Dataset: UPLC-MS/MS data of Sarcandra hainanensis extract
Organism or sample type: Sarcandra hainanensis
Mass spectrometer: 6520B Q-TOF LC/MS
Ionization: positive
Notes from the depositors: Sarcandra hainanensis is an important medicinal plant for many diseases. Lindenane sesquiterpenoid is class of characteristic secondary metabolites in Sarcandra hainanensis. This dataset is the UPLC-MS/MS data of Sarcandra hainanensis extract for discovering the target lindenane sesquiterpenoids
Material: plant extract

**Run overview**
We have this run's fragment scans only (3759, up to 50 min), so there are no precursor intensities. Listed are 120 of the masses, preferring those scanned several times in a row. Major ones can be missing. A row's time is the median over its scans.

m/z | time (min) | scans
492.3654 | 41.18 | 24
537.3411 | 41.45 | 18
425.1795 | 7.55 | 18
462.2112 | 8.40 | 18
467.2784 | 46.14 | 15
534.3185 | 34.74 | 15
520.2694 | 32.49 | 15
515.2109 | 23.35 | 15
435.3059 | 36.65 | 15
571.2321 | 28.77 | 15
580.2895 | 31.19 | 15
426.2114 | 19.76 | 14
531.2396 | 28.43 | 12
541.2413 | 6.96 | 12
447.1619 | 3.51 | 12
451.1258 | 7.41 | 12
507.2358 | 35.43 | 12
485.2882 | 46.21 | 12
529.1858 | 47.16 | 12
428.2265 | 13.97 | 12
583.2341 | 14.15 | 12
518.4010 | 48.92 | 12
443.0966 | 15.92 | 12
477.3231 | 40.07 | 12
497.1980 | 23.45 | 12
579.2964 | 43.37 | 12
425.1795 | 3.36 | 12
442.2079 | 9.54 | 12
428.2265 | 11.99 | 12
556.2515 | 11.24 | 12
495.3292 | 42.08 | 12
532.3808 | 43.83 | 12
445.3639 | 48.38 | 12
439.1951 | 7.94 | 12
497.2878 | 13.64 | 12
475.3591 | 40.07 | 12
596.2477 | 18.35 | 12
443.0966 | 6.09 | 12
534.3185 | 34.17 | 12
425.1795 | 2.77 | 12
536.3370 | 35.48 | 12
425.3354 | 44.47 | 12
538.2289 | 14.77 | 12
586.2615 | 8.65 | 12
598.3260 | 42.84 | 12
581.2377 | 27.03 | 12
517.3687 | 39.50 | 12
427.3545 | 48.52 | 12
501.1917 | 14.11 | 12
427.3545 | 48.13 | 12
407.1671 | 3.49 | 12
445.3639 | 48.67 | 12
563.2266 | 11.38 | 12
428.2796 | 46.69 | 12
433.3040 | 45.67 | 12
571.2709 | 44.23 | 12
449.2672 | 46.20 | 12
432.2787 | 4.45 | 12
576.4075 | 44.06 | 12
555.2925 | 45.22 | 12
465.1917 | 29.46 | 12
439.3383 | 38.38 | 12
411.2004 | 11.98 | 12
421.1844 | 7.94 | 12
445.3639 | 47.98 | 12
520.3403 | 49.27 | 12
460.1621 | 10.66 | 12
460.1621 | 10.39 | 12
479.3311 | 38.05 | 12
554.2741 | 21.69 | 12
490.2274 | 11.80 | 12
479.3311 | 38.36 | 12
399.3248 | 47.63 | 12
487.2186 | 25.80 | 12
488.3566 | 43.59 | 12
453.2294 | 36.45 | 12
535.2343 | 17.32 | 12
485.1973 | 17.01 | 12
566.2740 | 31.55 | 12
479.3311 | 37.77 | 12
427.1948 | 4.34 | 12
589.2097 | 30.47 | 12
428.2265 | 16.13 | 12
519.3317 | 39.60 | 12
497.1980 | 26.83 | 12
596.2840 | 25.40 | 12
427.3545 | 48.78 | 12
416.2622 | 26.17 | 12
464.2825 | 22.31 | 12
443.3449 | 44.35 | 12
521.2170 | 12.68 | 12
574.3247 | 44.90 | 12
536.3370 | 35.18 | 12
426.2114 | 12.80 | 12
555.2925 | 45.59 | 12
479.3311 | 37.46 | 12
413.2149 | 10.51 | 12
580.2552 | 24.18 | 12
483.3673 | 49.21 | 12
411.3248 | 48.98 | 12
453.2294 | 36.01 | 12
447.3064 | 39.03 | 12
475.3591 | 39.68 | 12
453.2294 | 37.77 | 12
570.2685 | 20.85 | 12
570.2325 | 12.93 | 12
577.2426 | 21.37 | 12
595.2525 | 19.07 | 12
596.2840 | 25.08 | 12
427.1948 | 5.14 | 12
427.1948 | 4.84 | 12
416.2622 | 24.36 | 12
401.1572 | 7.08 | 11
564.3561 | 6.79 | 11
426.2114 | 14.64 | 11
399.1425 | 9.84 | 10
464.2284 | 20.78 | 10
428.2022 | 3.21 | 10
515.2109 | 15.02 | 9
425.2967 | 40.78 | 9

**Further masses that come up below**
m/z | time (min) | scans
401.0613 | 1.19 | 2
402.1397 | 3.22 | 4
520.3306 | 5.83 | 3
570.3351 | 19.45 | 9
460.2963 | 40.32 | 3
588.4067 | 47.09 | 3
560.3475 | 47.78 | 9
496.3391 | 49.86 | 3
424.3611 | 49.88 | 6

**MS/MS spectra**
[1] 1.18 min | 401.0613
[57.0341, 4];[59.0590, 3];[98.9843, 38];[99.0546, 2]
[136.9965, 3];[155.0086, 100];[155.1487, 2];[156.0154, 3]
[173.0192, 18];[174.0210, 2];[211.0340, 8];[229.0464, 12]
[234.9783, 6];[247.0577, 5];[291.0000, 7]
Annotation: [M+H]+ of C9H22O13P2; best candidate, uncertain: bis(glycerophospho)glycerol, O=P(O)(OCC(O)CO)OCC(O)COP(=O)(O)OCC(O)CO. Estimated probability 0.61. Class: Organic phosphoric acids and derivatives.
Possible structures for C9H22O13P2 [M+H]+ (probability):
0.61 bis(glycerophospho)glycerol, O=P(O)(OCC(O)CO)OCC(O)COP(=O)(O)OCC(O)CO
0.08 O=P(O)(OCC(O)CO)OP(=O)(OCC(O)CO)OCC(O)CO
0.31 other
Peak formulas, by exact mass:
98.9843 H4O4P+
155.0086 C3H8O5P+
173.0192 C3H10O6P+
211.0340 C6H12O6P+
229.0464 C6H14O7P+ loss of C3H9O6P
247.0577 C6H16O8P+ loss of C3H7O5P
291.0000 C6H13O9P2+

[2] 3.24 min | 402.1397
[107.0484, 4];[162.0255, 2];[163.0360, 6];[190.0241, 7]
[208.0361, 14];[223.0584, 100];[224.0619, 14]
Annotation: [M+NH4]+ of 6,7-dimethoxy-8-[(2S,3R,4S,5S,6R)-3,4,5-trihydroxy-6-(hydroxymethyl)oxan-2-yl]oxychromen-2-one (C17H20O10); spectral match. COc1cc2ccc(=O)oc2c(OC2OC(CO)C(O)C(O)C2O)c1OC No standard was run, so an isomer is possible. Class: Phenylpropanoids and polyketides > Coumarins and derivatives.
Peak formulas, by exact mass:
208.0361 C10H8O5+•
223.0584 C11H11O5+ loss of C6H13NO5

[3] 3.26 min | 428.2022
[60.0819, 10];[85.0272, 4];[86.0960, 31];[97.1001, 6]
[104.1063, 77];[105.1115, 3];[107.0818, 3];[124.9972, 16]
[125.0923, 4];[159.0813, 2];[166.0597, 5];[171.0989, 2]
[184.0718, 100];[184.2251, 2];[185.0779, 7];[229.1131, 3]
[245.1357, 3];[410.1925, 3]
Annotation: Probably LPC 9:1;O2, C17H34NO9P, as [M+H]+. Estimated probability 0.76.
Peak formulas, by exact mass:
85.0272 C4H5O2+
86.0960 C5H12N+
97.1001 C7H13+
104.1063 C5H14NO+
184.0718 C5H15NO4P+

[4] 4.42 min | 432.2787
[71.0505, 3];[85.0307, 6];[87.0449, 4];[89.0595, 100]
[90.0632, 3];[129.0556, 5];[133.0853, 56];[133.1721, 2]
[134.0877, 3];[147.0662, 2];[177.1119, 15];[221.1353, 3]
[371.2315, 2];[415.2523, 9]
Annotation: Likely Nonaethylene glycol, OCCOCCOCCOCCOCCOCCOCCOCCOCCO (C18H38O10, [M+NH4]+). Estimated probability 0.87. Class: Organooxygen compounds.
Possible structures for C18H38O10 [M+NH4]+ (probability):
0.87 Nonaethylene glycol, OCCOCCOCCOCCOCCOCCOCCOCCOCCO
0.13 other
Peak formulas, by exact mass:
89.0595 C4H9O2+ (*CCOCCO)
133.0853 C6H13O3+ (*CCOCCOCCO)
177.1119 C8H17O4+ (*CCOCCOCCOCCO)
415.2523 C18H39O10+ loss of NH3

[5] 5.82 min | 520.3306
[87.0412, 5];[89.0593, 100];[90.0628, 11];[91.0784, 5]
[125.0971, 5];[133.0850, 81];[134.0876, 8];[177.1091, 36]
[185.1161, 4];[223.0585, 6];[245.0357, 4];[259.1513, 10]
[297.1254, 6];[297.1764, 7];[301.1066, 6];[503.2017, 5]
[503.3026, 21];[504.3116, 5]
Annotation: Best structure, with high confidence: undecaethylene glycol, OCCOCCOCCOCCOCCOCCOCCOCCOCCOCCOCCO (C22H46O12, [M+NH4]+). Estimated probability 0.91. Class: Organooxygen compounds.
Possible structures for C22H46O12 [M+NH4]+ (probability):
0.91 undecaethylene glycol, OCCOCCOCCOCCOCCOCCOCCOCCOCCOCCOCCO
0.09 other
Peak formulas, by exact mass:
89.0593 C4H9O2+ (*CCOCCO)
133.0850 C6H13O3+ (*CCOCCOCCO)
185.1161 C10H17O3+
223.0585 C11H11O5+
259.1513 C13H23O5+
503.3026 C22H47O12+ loss of NH3

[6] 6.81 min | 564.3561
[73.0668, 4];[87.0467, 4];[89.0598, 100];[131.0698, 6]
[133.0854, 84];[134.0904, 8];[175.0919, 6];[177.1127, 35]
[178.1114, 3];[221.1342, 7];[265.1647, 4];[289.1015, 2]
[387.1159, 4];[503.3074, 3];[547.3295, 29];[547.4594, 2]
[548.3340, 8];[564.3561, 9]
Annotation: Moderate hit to dodecaethylene glycol, OCCOCCOCCOCCOCCOCCOCCOCCOCCOCCOCCOCCO; C24H50O13 as [M+NH4]+. The formula is firmer than the structure. Class: Organic oxygen compounds > Organooxygen compounds.
Peak formulas, by exact mass:
89.0598 C4H9O2+
131.0698 C6H11O3+
133.0854 C6H13O3+
177.1127 C8H17O4+
265.1647 C12H25O6+
503.3074 C22H47O12+ loss of C2H7NO
547.3295 C24H51O13+ loss of NH3
564.3561 C24H54NO13+ precursor

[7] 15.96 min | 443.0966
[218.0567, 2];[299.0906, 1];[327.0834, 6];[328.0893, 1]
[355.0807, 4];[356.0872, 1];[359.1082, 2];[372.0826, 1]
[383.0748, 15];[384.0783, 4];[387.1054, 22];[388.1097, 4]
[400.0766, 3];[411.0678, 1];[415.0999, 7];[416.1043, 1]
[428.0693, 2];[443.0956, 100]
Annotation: [M+H]+ of C22H18O10; a weak lead is COc1cc2cc(-c3cc4cc(OC)c(O)c(OC)c4oc3=O)c(=O)oc2c(OC)c1O or something close to it. Estimated probability 0.52.
Possible structures for C22H18O10 [M+H]+ (probability):
0.41 COc1cc2cc(-c3cc4cc(OC)c(O)c(OC)c4oc3=O)c(=O)oc2c(OC)c1O
0.59 other
Peak formulas, by exact mass:
299.0906 C17H15O5+ loss of C5H4O5
327.0834 C18H15O6+ loss of C4H4O4
355.0807 C19H15O7+ loss of C3H4O3
359.1082 C19H19O7+ loss of C3O3
383.0748 C20H15O8+ loss of C2H4O2
387.1054 C20H19O8+ loss of C2O2
400.0766 C20H16O9+•
415.0999 C21H19O9+ loss of CO
443.0956 C22H19O10+ precursor

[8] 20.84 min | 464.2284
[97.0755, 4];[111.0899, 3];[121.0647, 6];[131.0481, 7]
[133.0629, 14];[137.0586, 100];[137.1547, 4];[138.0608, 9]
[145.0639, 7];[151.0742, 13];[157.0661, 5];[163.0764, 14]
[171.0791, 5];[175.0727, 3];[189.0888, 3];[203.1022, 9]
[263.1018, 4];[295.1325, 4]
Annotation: Likely COc1cc(CC(COC(C)=O)C(COC(C)=O)Cc2ccc(O)c(OC)c2)ccc1O (C24H30O8, [M+NH4]+). Estimated probability 0.73. Class: Dibenzylbutane lignans.
Possible structures for C24H30O8 [M+NH4]+ (probability):
0.73 COc1cc(CC(COC(C)=O)C(COC(C)=O)Cc2ccc(O)c(OC)c2)ccc1O
0.27 other
Peak formulas, by exact mass:
121.0647 C8H9O+
131.0481 C9H7O+
133.0629 C9H9O+
137.0586 C8H9O2+ (*Cc1ccc(O)c(OC)c1)
145.0639 C10H9O+
151.0742 C9H11O2+
171.0791 C12H11O+

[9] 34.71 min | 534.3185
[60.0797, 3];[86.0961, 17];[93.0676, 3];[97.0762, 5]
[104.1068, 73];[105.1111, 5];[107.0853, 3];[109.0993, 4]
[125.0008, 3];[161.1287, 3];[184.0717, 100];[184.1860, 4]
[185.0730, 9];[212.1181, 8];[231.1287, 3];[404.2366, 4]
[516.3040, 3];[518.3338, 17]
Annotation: Probably PC 18:2, C26H48NO8P, as [M+H]+. Estimated probability 0.84.
Peak formulas, by exact mass:
86.0961 C5H12N+
104.1068 C5H14NO+
184.0717 C5H15NO4P+
404.2366 C16H39NO8P+ loss of C10H10

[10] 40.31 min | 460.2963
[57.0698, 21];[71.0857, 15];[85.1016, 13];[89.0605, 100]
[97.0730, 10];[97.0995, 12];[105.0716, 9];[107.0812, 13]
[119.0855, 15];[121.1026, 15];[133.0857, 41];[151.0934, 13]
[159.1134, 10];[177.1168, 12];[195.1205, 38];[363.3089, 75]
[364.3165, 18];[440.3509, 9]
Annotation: [M+NH4]+ of C20H42O8S; a weak lead is CCCCCCCCCCCCOCCOCCOCCOCCOS(=O)(=O)O or something close to it. Estimated probability 0.51. Class: Organic sulfuric acids and derivatives.
Peak formulas, by exact mass:
57.0698 C4H9+
71.0857 C5H11+
85.1016 C6H13+
89.0605 C4H9O2+
97.0995 C7H13+
105.0716 C5H13S+
119.0855 C9H11+
133.0857 C6H13O3+
363.3089 C20H43O5+ loss of H3NO3S

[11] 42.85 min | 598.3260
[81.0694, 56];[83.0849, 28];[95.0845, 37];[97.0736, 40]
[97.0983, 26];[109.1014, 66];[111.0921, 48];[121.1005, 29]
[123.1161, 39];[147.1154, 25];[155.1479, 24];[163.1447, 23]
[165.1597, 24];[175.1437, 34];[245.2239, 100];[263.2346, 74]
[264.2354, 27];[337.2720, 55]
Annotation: Tentatively the lipid SQMG 18:2 (C27H48O11S, [M+NH4]+). Estimated probability 0.55.
Peak formulas, by exact mass:
81.0694 C6H9+
83.0849 C6H11+
95.0845 C7H11+
109.1014 C8H13+
121.1005 C9H13+
123.1161 C9H15+
147.1154 C11H15+
245.2239 C18H29+
263.2346 C18H31O+
337.2720 C21H37O3+

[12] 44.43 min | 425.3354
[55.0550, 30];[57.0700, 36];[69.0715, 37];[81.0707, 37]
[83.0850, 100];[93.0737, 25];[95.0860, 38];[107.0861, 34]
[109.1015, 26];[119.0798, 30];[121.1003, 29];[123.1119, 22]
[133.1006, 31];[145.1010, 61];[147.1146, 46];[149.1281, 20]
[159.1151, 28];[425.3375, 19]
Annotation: Likely stigmasta-4,22-diene-3,6-dione, CCC(C=CC(C)C1CCC2C3CC(=O)C4=CC(=O)CCC4(C)C3CCC12C)C(C)C (C29H44O2, [M+H]+). Estimated probability 0.72. Class: Steroids and steroid derivatives.
Possible structures for C29H44O2 [M+H]+ (probability):
0.72 stigmasta-4,22-diene-3,6-dione, CCC(C=CC(C)C1CCC2C3CC(=O)C4=CC(=O)CCC4(C)C3CCC12C)C(C)C
0.28 other
Peak formulas, by exact mass:
55.0550 C4H7+
57.0700 C4H9+
81.0707 C6H9+
83.0850 C6H11+
95.0860 C7H11+
107.0861 C8H11+
109.1015 C8H13+
121.1003 C9H13+
133.1006 C10H13+
145.1010 C11H13+
159.1151 C12H15+
425.3375 C29H45O2+ precursor

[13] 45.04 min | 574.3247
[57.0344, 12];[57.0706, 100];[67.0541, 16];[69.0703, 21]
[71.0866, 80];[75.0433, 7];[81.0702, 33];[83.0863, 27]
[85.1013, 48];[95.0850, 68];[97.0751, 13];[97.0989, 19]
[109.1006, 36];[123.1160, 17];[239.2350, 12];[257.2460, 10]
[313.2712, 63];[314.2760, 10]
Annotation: Tentatively the lipid SQMG 16:0 (C25H48O11S, [M+NH4]+). Estimated probability 0.66.
Peak formulas, by exact mass:
57.0344 C3H5O+
57.0706 C4H9+
67.0541 C5H7+
69.0703 C5H9+
75.0433 C3H7O2+
81.0702 C6H9+
83.0863 C6H11+
85.1013 C6H13+
95.0850 C7H11+
109.1006 C8H13+
123.1160 C9H15+
239.2350 C16H31O+
257.2460 C16H33O2+
313.2712 C19H37O3+

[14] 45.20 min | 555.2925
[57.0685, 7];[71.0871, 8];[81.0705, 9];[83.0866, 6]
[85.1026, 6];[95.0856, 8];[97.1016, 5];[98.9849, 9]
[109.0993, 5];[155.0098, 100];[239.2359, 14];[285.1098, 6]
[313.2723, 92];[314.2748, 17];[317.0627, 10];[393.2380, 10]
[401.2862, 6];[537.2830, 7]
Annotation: Probably LPI 16:0, C25H49O12P, as [M+H-H2O]+. Estimated probability 0.82.
Peak formulas, by exact mass:
57.0685 C4H9+
81.0705 C6H9+
95.0856 C7H11+
97.1016 C7H13+
98.9849 H4O4P+
155.0098 C3H8O5P+
239.2359 C16H31O+
313.2723 C19H37O3+
317.0627 C9H18O10P+
393.2380 C19H38O6P+ loss of C6H10O5
401.2862 C22H41O6+ loss of C3H7O5P
537.2830 C25H46O10P+ loss of H2O

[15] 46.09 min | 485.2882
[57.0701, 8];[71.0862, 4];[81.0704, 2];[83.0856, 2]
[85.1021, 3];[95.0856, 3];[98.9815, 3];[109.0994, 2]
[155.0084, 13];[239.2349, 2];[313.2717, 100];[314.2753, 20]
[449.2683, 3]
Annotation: [M+H]+ of LPG 16:0, C22H45O9P; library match, given at the level the spectrum supports. Class: lysophosphatidylglycerol.
Peak formulas, by exact mass:
109.0994 C8H13+
155.0084 C3H8O5P+
239.2349 C16H31O+
313.2717 C19H37O3+ loss of C3H9O6P

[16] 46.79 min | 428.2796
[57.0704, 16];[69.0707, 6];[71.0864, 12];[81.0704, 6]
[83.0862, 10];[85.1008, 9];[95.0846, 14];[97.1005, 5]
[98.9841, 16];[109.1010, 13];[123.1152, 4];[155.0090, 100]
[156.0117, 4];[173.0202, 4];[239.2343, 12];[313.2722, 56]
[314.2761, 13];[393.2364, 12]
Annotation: Probably LPA 16:0, C19H39O7P, as [M+NH4]+. Estimated probability 0.78.
Peak formulas, by exact mass:
57.0704 C4H9+
69.0707 C5H9+
71.0864 C5H11+
81.0704 C6H9+
83.0862 C6H11+
85.1008 C6H13+
95.0846 C7H11+
97.1005 C7H13+
98.9841 H4O4P+
109.1010 C8H13+
123.1152 C9H15+
155.0090 C3H8O5P+
173.0202 C3H10O6P+
239.2343 C16H31O+
393.2364 C19H38O6P+ loss of H2O + NH3

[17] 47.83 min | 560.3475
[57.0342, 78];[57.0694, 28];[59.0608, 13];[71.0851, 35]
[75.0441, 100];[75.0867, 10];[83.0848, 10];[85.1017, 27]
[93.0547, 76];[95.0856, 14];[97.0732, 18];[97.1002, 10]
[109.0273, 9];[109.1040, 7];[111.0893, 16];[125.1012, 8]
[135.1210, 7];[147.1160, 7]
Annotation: Tentatively the lipid SQMG O-16:0 (C25H50O10S, [M+NH4]+). Estimated probability 0.64.
Peak formulas, by exact mass:
57.0342 C3H5O+
57.0694 C4H9+
71.0851 C5H11+
75.0441 C3H7O2+
83.0848 C6H11+
85.1017 C6H13+
93.0547 C3H9O3+
95.0856 C7H11+
97.1002 C7H13+
109.0273 C6H5O2+
147.1160 C11H15+

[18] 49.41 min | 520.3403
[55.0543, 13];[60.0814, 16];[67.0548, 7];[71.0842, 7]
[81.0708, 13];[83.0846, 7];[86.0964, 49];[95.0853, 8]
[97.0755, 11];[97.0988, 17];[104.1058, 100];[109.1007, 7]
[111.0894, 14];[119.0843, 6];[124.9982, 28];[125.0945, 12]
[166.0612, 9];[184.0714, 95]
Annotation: Lipid: LPC 18:2 (C26H50NO7P, [M+H]+).
Peak formulas, by exact mass:
55.0543 C4H7+
60.0814 C3H10N+
67.0548 C5H7+
71.0842 C5H11+
83.0846 C6H11+
86.0964 C5H12N+
95.0853 C7H11+
104.1058 C5H14NO+
109.1007 C8H13+
119.0843 C9H11+
124.9982 C2H6O4P+
125.0945 C8H13O+
166.0612 C5H13NO3P+
184.0714 C5H15NO4P+

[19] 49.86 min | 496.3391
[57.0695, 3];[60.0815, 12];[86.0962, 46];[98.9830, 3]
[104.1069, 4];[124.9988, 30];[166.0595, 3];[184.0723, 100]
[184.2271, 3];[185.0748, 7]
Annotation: Lipid: LPC 16:0 (C24H50NO7P, [M+H]+).
Peak formulas, by exact mass:
60.0815 C3H10N+
86.0962 C5H12N+
104.1069 C5H14NO+
124.9988 C2H6O4P+
184.0723 C5H15NO4P+

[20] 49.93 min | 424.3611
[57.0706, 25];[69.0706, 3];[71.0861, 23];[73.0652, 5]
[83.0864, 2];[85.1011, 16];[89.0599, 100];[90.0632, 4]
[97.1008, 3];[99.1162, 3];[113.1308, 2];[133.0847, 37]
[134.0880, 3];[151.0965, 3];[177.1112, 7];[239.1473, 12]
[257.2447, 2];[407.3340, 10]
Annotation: [M+NH4]+ of C22H46O6; a weak lead is Laureth-5, CCCCCCCCCCCCOCCOCCOCCOCCOCCO or something close to it. Estimated probability 0.69. Class: Organooxygen compounds.
Peak formulas, by exact mass:
57.0706 C4H9+
71.0861 C5H11+
73.0652 C4H9O+
85.1011 C6H13+
239.1473 C10H23O6+ loss of C12H27N
407.3340 C22H47O6+ loss of NH3

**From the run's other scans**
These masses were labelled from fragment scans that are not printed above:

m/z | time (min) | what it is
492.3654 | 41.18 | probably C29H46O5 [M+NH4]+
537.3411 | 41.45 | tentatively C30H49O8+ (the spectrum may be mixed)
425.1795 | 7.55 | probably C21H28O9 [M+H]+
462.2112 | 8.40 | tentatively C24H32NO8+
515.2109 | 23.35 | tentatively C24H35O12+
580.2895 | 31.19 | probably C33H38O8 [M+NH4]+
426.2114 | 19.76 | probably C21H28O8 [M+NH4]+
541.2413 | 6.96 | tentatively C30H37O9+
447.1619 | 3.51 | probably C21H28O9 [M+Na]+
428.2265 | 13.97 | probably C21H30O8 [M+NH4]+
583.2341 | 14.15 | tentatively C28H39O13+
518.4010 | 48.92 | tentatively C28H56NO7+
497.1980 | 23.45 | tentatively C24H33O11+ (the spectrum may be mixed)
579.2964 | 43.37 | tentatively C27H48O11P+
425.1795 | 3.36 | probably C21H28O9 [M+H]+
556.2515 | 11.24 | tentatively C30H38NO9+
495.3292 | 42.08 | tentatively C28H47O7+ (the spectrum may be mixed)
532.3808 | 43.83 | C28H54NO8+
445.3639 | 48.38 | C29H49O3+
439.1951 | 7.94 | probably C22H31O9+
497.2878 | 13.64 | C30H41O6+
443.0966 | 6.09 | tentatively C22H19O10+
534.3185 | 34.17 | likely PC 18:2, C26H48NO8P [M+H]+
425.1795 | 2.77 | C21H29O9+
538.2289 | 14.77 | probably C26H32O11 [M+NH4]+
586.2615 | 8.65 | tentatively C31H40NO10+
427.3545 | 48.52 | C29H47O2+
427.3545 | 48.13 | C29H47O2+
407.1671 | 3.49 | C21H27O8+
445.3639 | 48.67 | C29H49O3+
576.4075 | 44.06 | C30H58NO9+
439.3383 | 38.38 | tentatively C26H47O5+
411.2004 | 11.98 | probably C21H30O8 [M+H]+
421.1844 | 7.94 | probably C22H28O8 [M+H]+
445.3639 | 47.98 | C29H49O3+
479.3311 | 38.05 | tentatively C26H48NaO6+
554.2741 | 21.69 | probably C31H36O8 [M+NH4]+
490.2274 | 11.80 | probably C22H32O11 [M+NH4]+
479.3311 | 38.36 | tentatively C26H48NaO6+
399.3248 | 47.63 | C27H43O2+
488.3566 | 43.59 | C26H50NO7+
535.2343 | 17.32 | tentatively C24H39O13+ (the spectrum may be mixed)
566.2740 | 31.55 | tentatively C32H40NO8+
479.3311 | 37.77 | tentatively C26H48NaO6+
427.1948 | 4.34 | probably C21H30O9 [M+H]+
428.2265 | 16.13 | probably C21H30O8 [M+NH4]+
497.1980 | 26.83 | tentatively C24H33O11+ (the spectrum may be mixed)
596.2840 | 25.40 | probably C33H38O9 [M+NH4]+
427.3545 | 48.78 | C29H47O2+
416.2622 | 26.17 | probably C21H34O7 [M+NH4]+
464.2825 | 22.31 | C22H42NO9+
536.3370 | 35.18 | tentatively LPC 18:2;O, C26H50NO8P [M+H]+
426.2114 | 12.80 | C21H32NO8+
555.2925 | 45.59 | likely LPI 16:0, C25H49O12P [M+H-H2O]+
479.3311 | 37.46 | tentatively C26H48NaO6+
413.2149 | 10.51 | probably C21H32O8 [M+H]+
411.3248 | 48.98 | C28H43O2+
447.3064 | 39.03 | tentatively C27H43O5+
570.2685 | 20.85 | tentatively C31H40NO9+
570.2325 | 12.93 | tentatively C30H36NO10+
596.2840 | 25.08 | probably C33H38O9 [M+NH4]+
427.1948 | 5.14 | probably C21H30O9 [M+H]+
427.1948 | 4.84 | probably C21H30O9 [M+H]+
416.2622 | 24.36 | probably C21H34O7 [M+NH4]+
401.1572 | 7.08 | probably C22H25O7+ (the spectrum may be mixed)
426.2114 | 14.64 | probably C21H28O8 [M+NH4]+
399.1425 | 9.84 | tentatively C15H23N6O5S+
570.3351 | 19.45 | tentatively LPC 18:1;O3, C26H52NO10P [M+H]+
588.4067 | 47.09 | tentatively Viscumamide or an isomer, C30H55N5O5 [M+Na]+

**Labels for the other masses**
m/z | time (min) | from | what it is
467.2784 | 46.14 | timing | probably [M+H-H2O]+ of the molecule that gives 485.2882 (putatively LPG 16:0)
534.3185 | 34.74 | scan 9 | likely PC 18:2, C26H48NO8P [M+H]+
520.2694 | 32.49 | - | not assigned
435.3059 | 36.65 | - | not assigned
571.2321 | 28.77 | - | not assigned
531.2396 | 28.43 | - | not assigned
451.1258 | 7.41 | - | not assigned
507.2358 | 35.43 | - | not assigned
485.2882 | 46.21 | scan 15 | putatively LPG 16:0, C22H45O9P [M+H]+
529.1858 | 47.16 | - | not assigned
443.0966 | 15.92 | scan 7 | tentatively COc1cc2cc(-c3cc4cc(OC)c(O)c(OC)c4oc3=O)c(=O)oc2c(OC)c1O or an isomer, C22H18O10 [M+H]+
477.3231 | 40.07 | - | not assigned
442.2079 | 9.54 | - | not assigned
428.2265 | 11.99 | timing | probably [M+NH4]+ of the molecule that gives 411.2004 (C21H30O8)
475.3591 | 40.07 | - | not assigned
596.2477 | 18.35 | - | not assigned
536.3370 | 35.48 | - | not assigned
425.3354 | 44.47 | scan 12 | likely stigmasta-4,22-diene-3,6-dione, C29H44O2 [M+H]+
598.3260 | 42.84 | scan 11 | tentatively SQMG 18:2, C27H48O11S [M+NH4]+
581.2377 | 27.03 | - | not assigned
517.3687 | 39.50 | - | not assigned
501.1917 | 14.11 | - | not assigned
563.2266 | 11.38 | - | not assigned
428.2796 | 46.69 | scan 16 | likely LPA 16:0, C19H39O7P [M+NH4]+
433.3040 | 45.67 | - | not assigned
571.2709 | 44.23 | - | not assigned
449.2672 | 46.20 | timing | probably [M+H-2H2O]+ of the molecule that gives 485.2882 (putatively LPG 16:0)
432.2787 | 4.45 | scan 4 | likely Nonaethylene glycol, C18H38O10 [M+NH4]+, usually a lab contaminant
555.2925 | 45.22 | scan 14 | likely LPI 16:0, C25H49O12P [M+H-H2O]+
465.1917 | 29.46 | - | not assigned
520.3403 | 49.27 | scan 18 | LPC 18:2, C26H50NO7P [M+H]+
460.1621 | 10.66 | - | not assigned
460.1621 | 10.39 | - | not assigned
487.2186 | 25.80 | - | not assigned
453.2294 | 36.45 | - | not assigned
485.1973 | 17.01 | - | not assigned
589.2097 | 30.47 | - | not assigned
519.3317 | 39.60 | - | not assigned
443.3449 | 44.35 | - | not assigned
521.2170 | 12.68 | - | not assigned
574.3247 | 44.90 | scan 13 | tentatively SQMG 16:0, C25H48O11S [M+NH4]+
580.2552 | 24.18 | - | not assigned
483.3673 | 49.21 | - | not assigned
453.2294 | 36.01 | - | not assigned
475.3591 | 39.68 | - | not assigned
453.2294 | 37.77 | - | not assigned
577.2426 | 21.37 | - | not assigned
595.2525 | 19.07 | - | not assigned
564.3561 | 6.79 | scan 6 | tentatively dodecaethylene glycol or an isomer, C24H50O13 [M+NH4]+, usually a lab contaminant
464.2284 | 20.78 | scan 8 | likely COc1cc(CC(COC(C)=O)C(COC(C)=O)Cc2ccc(O)c(OC)c2)ccc1O, C24H30O8 [M+NH4]+
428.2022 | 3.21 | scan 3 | likely LPC 9:1;O2, C17H34NO9P [M+H]+
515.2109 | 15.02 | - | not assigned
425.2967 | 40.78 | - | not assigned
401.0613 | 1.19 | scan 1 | tentatively bis(glycerophospho)glycerol, C9H22O13P2 [M+H]+
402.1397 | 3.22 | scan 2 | putatively 6,7-dimethoxy-8-[(2S,3R,4S,5S,6R)-3,4,5-trihydroxy-6-(hydroxymethyl)oxan-2-yl]oxychromen-2-one or an isomer, C17H20O10 [M+NH4]+
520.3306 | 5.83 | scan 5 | undecaethylene glycol, C22H46O12 [M+NH4]+, usually a lab contaminant
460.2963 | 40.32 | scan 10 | tentatively CCCCCCCCCCCCOCCOCCOCCOCCOS(=O)(=O)O or an isomer, C20H42O8S [M+NH4]+, usually a lab contaminant
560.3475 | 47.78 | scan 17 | tentatively SQMG O-16:0, C25H50O10S [M+NH4]+
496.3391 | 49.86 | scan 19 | LPC 16:0, C24H50NO7P [M+H]+
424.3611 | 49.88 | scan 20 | tentatively Laureth-5 or an isomer, C22H46O6 [M+NH4]+, usually a lab contaminant

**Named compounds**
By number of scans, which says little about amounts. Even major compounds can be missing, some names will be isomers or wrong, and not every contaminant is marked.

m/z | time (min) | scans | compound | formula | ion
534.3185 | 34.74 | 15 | likely PC 18:2 | C26H48NO8P | [M+H]+
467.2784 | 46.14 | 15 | putatively LPG 16:0 | C22H45O9P | probably [M+H-H2O]+
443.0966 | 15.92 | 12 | tentatively COc1cc2cc(-c3cc4cc(OC)c(O)c(OC)c4oc3=O)c(=O)oc2c(OC)c1O or an isomer | C22H18O10 | [M+H]+
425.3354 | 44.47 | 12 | likely stigmasta-4,22-diene-3,6-dione | C29H44O2 | [M+H]+
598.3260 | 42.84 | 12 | tentatively SQMG 18:2 | C27H48O11S | [M+NH4]+
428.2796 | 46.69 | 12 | likely LPA 16:0 | C19H39O7P | [M+NH4]+
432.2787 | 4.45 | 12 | likely Nonaethylene glycol, usually a lab contaminant | C18H38O10 | [M+NH4]+
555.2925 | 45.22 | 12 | likely LPI 16:0 | C25H49O12P | [M+H-H2O]+
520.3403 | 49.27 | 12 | LPC 18:2 | C26H50NO7P | [M+H]+
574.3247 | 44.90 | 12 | tentatively SQMG 16:0 | C25H48O11S | [M+NH4]+
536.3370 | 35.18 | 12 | tentatively LPC 18:2;O | C26H50NO8P | [M+H]+
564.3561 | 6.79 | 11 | tentatively dodecaethylene glycol or an isomer, usually a lab contaminant | C24H50O13 | [M+NH4]+
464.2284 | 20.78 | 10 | likely COc1cc(CC(COC(C)=O)C(COC(C)=O)Cc2ccc(O)c(OC)c2)ccc1O | C24H30O8 | [M+NH4]+
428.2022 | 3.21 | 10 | likely LPC 9:1;O2 | C17H34NO9P | [M+H]+
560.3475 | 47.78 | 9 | tentatively SQMG O-16:0 | C25H50O10S | [M+NH4]+
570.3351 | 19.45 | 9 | tentatively LPC 18:1;O3 | C26H52NO10P | [M+H]+
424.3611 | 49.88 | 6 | tentatively Laureth-5 or an isomer, usually a lab contaminant | C22H46O6 | [M+NH4]+
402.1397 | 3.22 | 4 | putatively 6,7-dimethoxy-8-[(2S,3R,4S,5S,6R)-3,4,5-trihydroxy-6-(hydroxymethyl)oxan-2-yl]oxychromen-2-one or an isomer | C17H20O10 | [M+NH4]+
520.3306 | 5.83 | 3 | undecaethylene glycol, usually a lab contaminant | C22H46O12 | [M+NH4]+
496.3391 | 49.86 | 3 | LPC 16:0 | C24H50NO7P | [M+H]+
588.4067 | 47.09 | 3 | tentatively Viscumamide or an isomer | C30H55N5O5 | [M+Na]+
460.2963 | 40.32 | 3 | tentatively CCCCCCCCCCCCOCCOCCOCCOCCOS(=O)(=O)O or an isomer, usually a lab contaminant | C20H42O8S | [M+NH4]+
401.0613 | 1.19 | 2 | tentatively bis(glycerophospho)glycerol | C9H22O13P2 | [M+H]+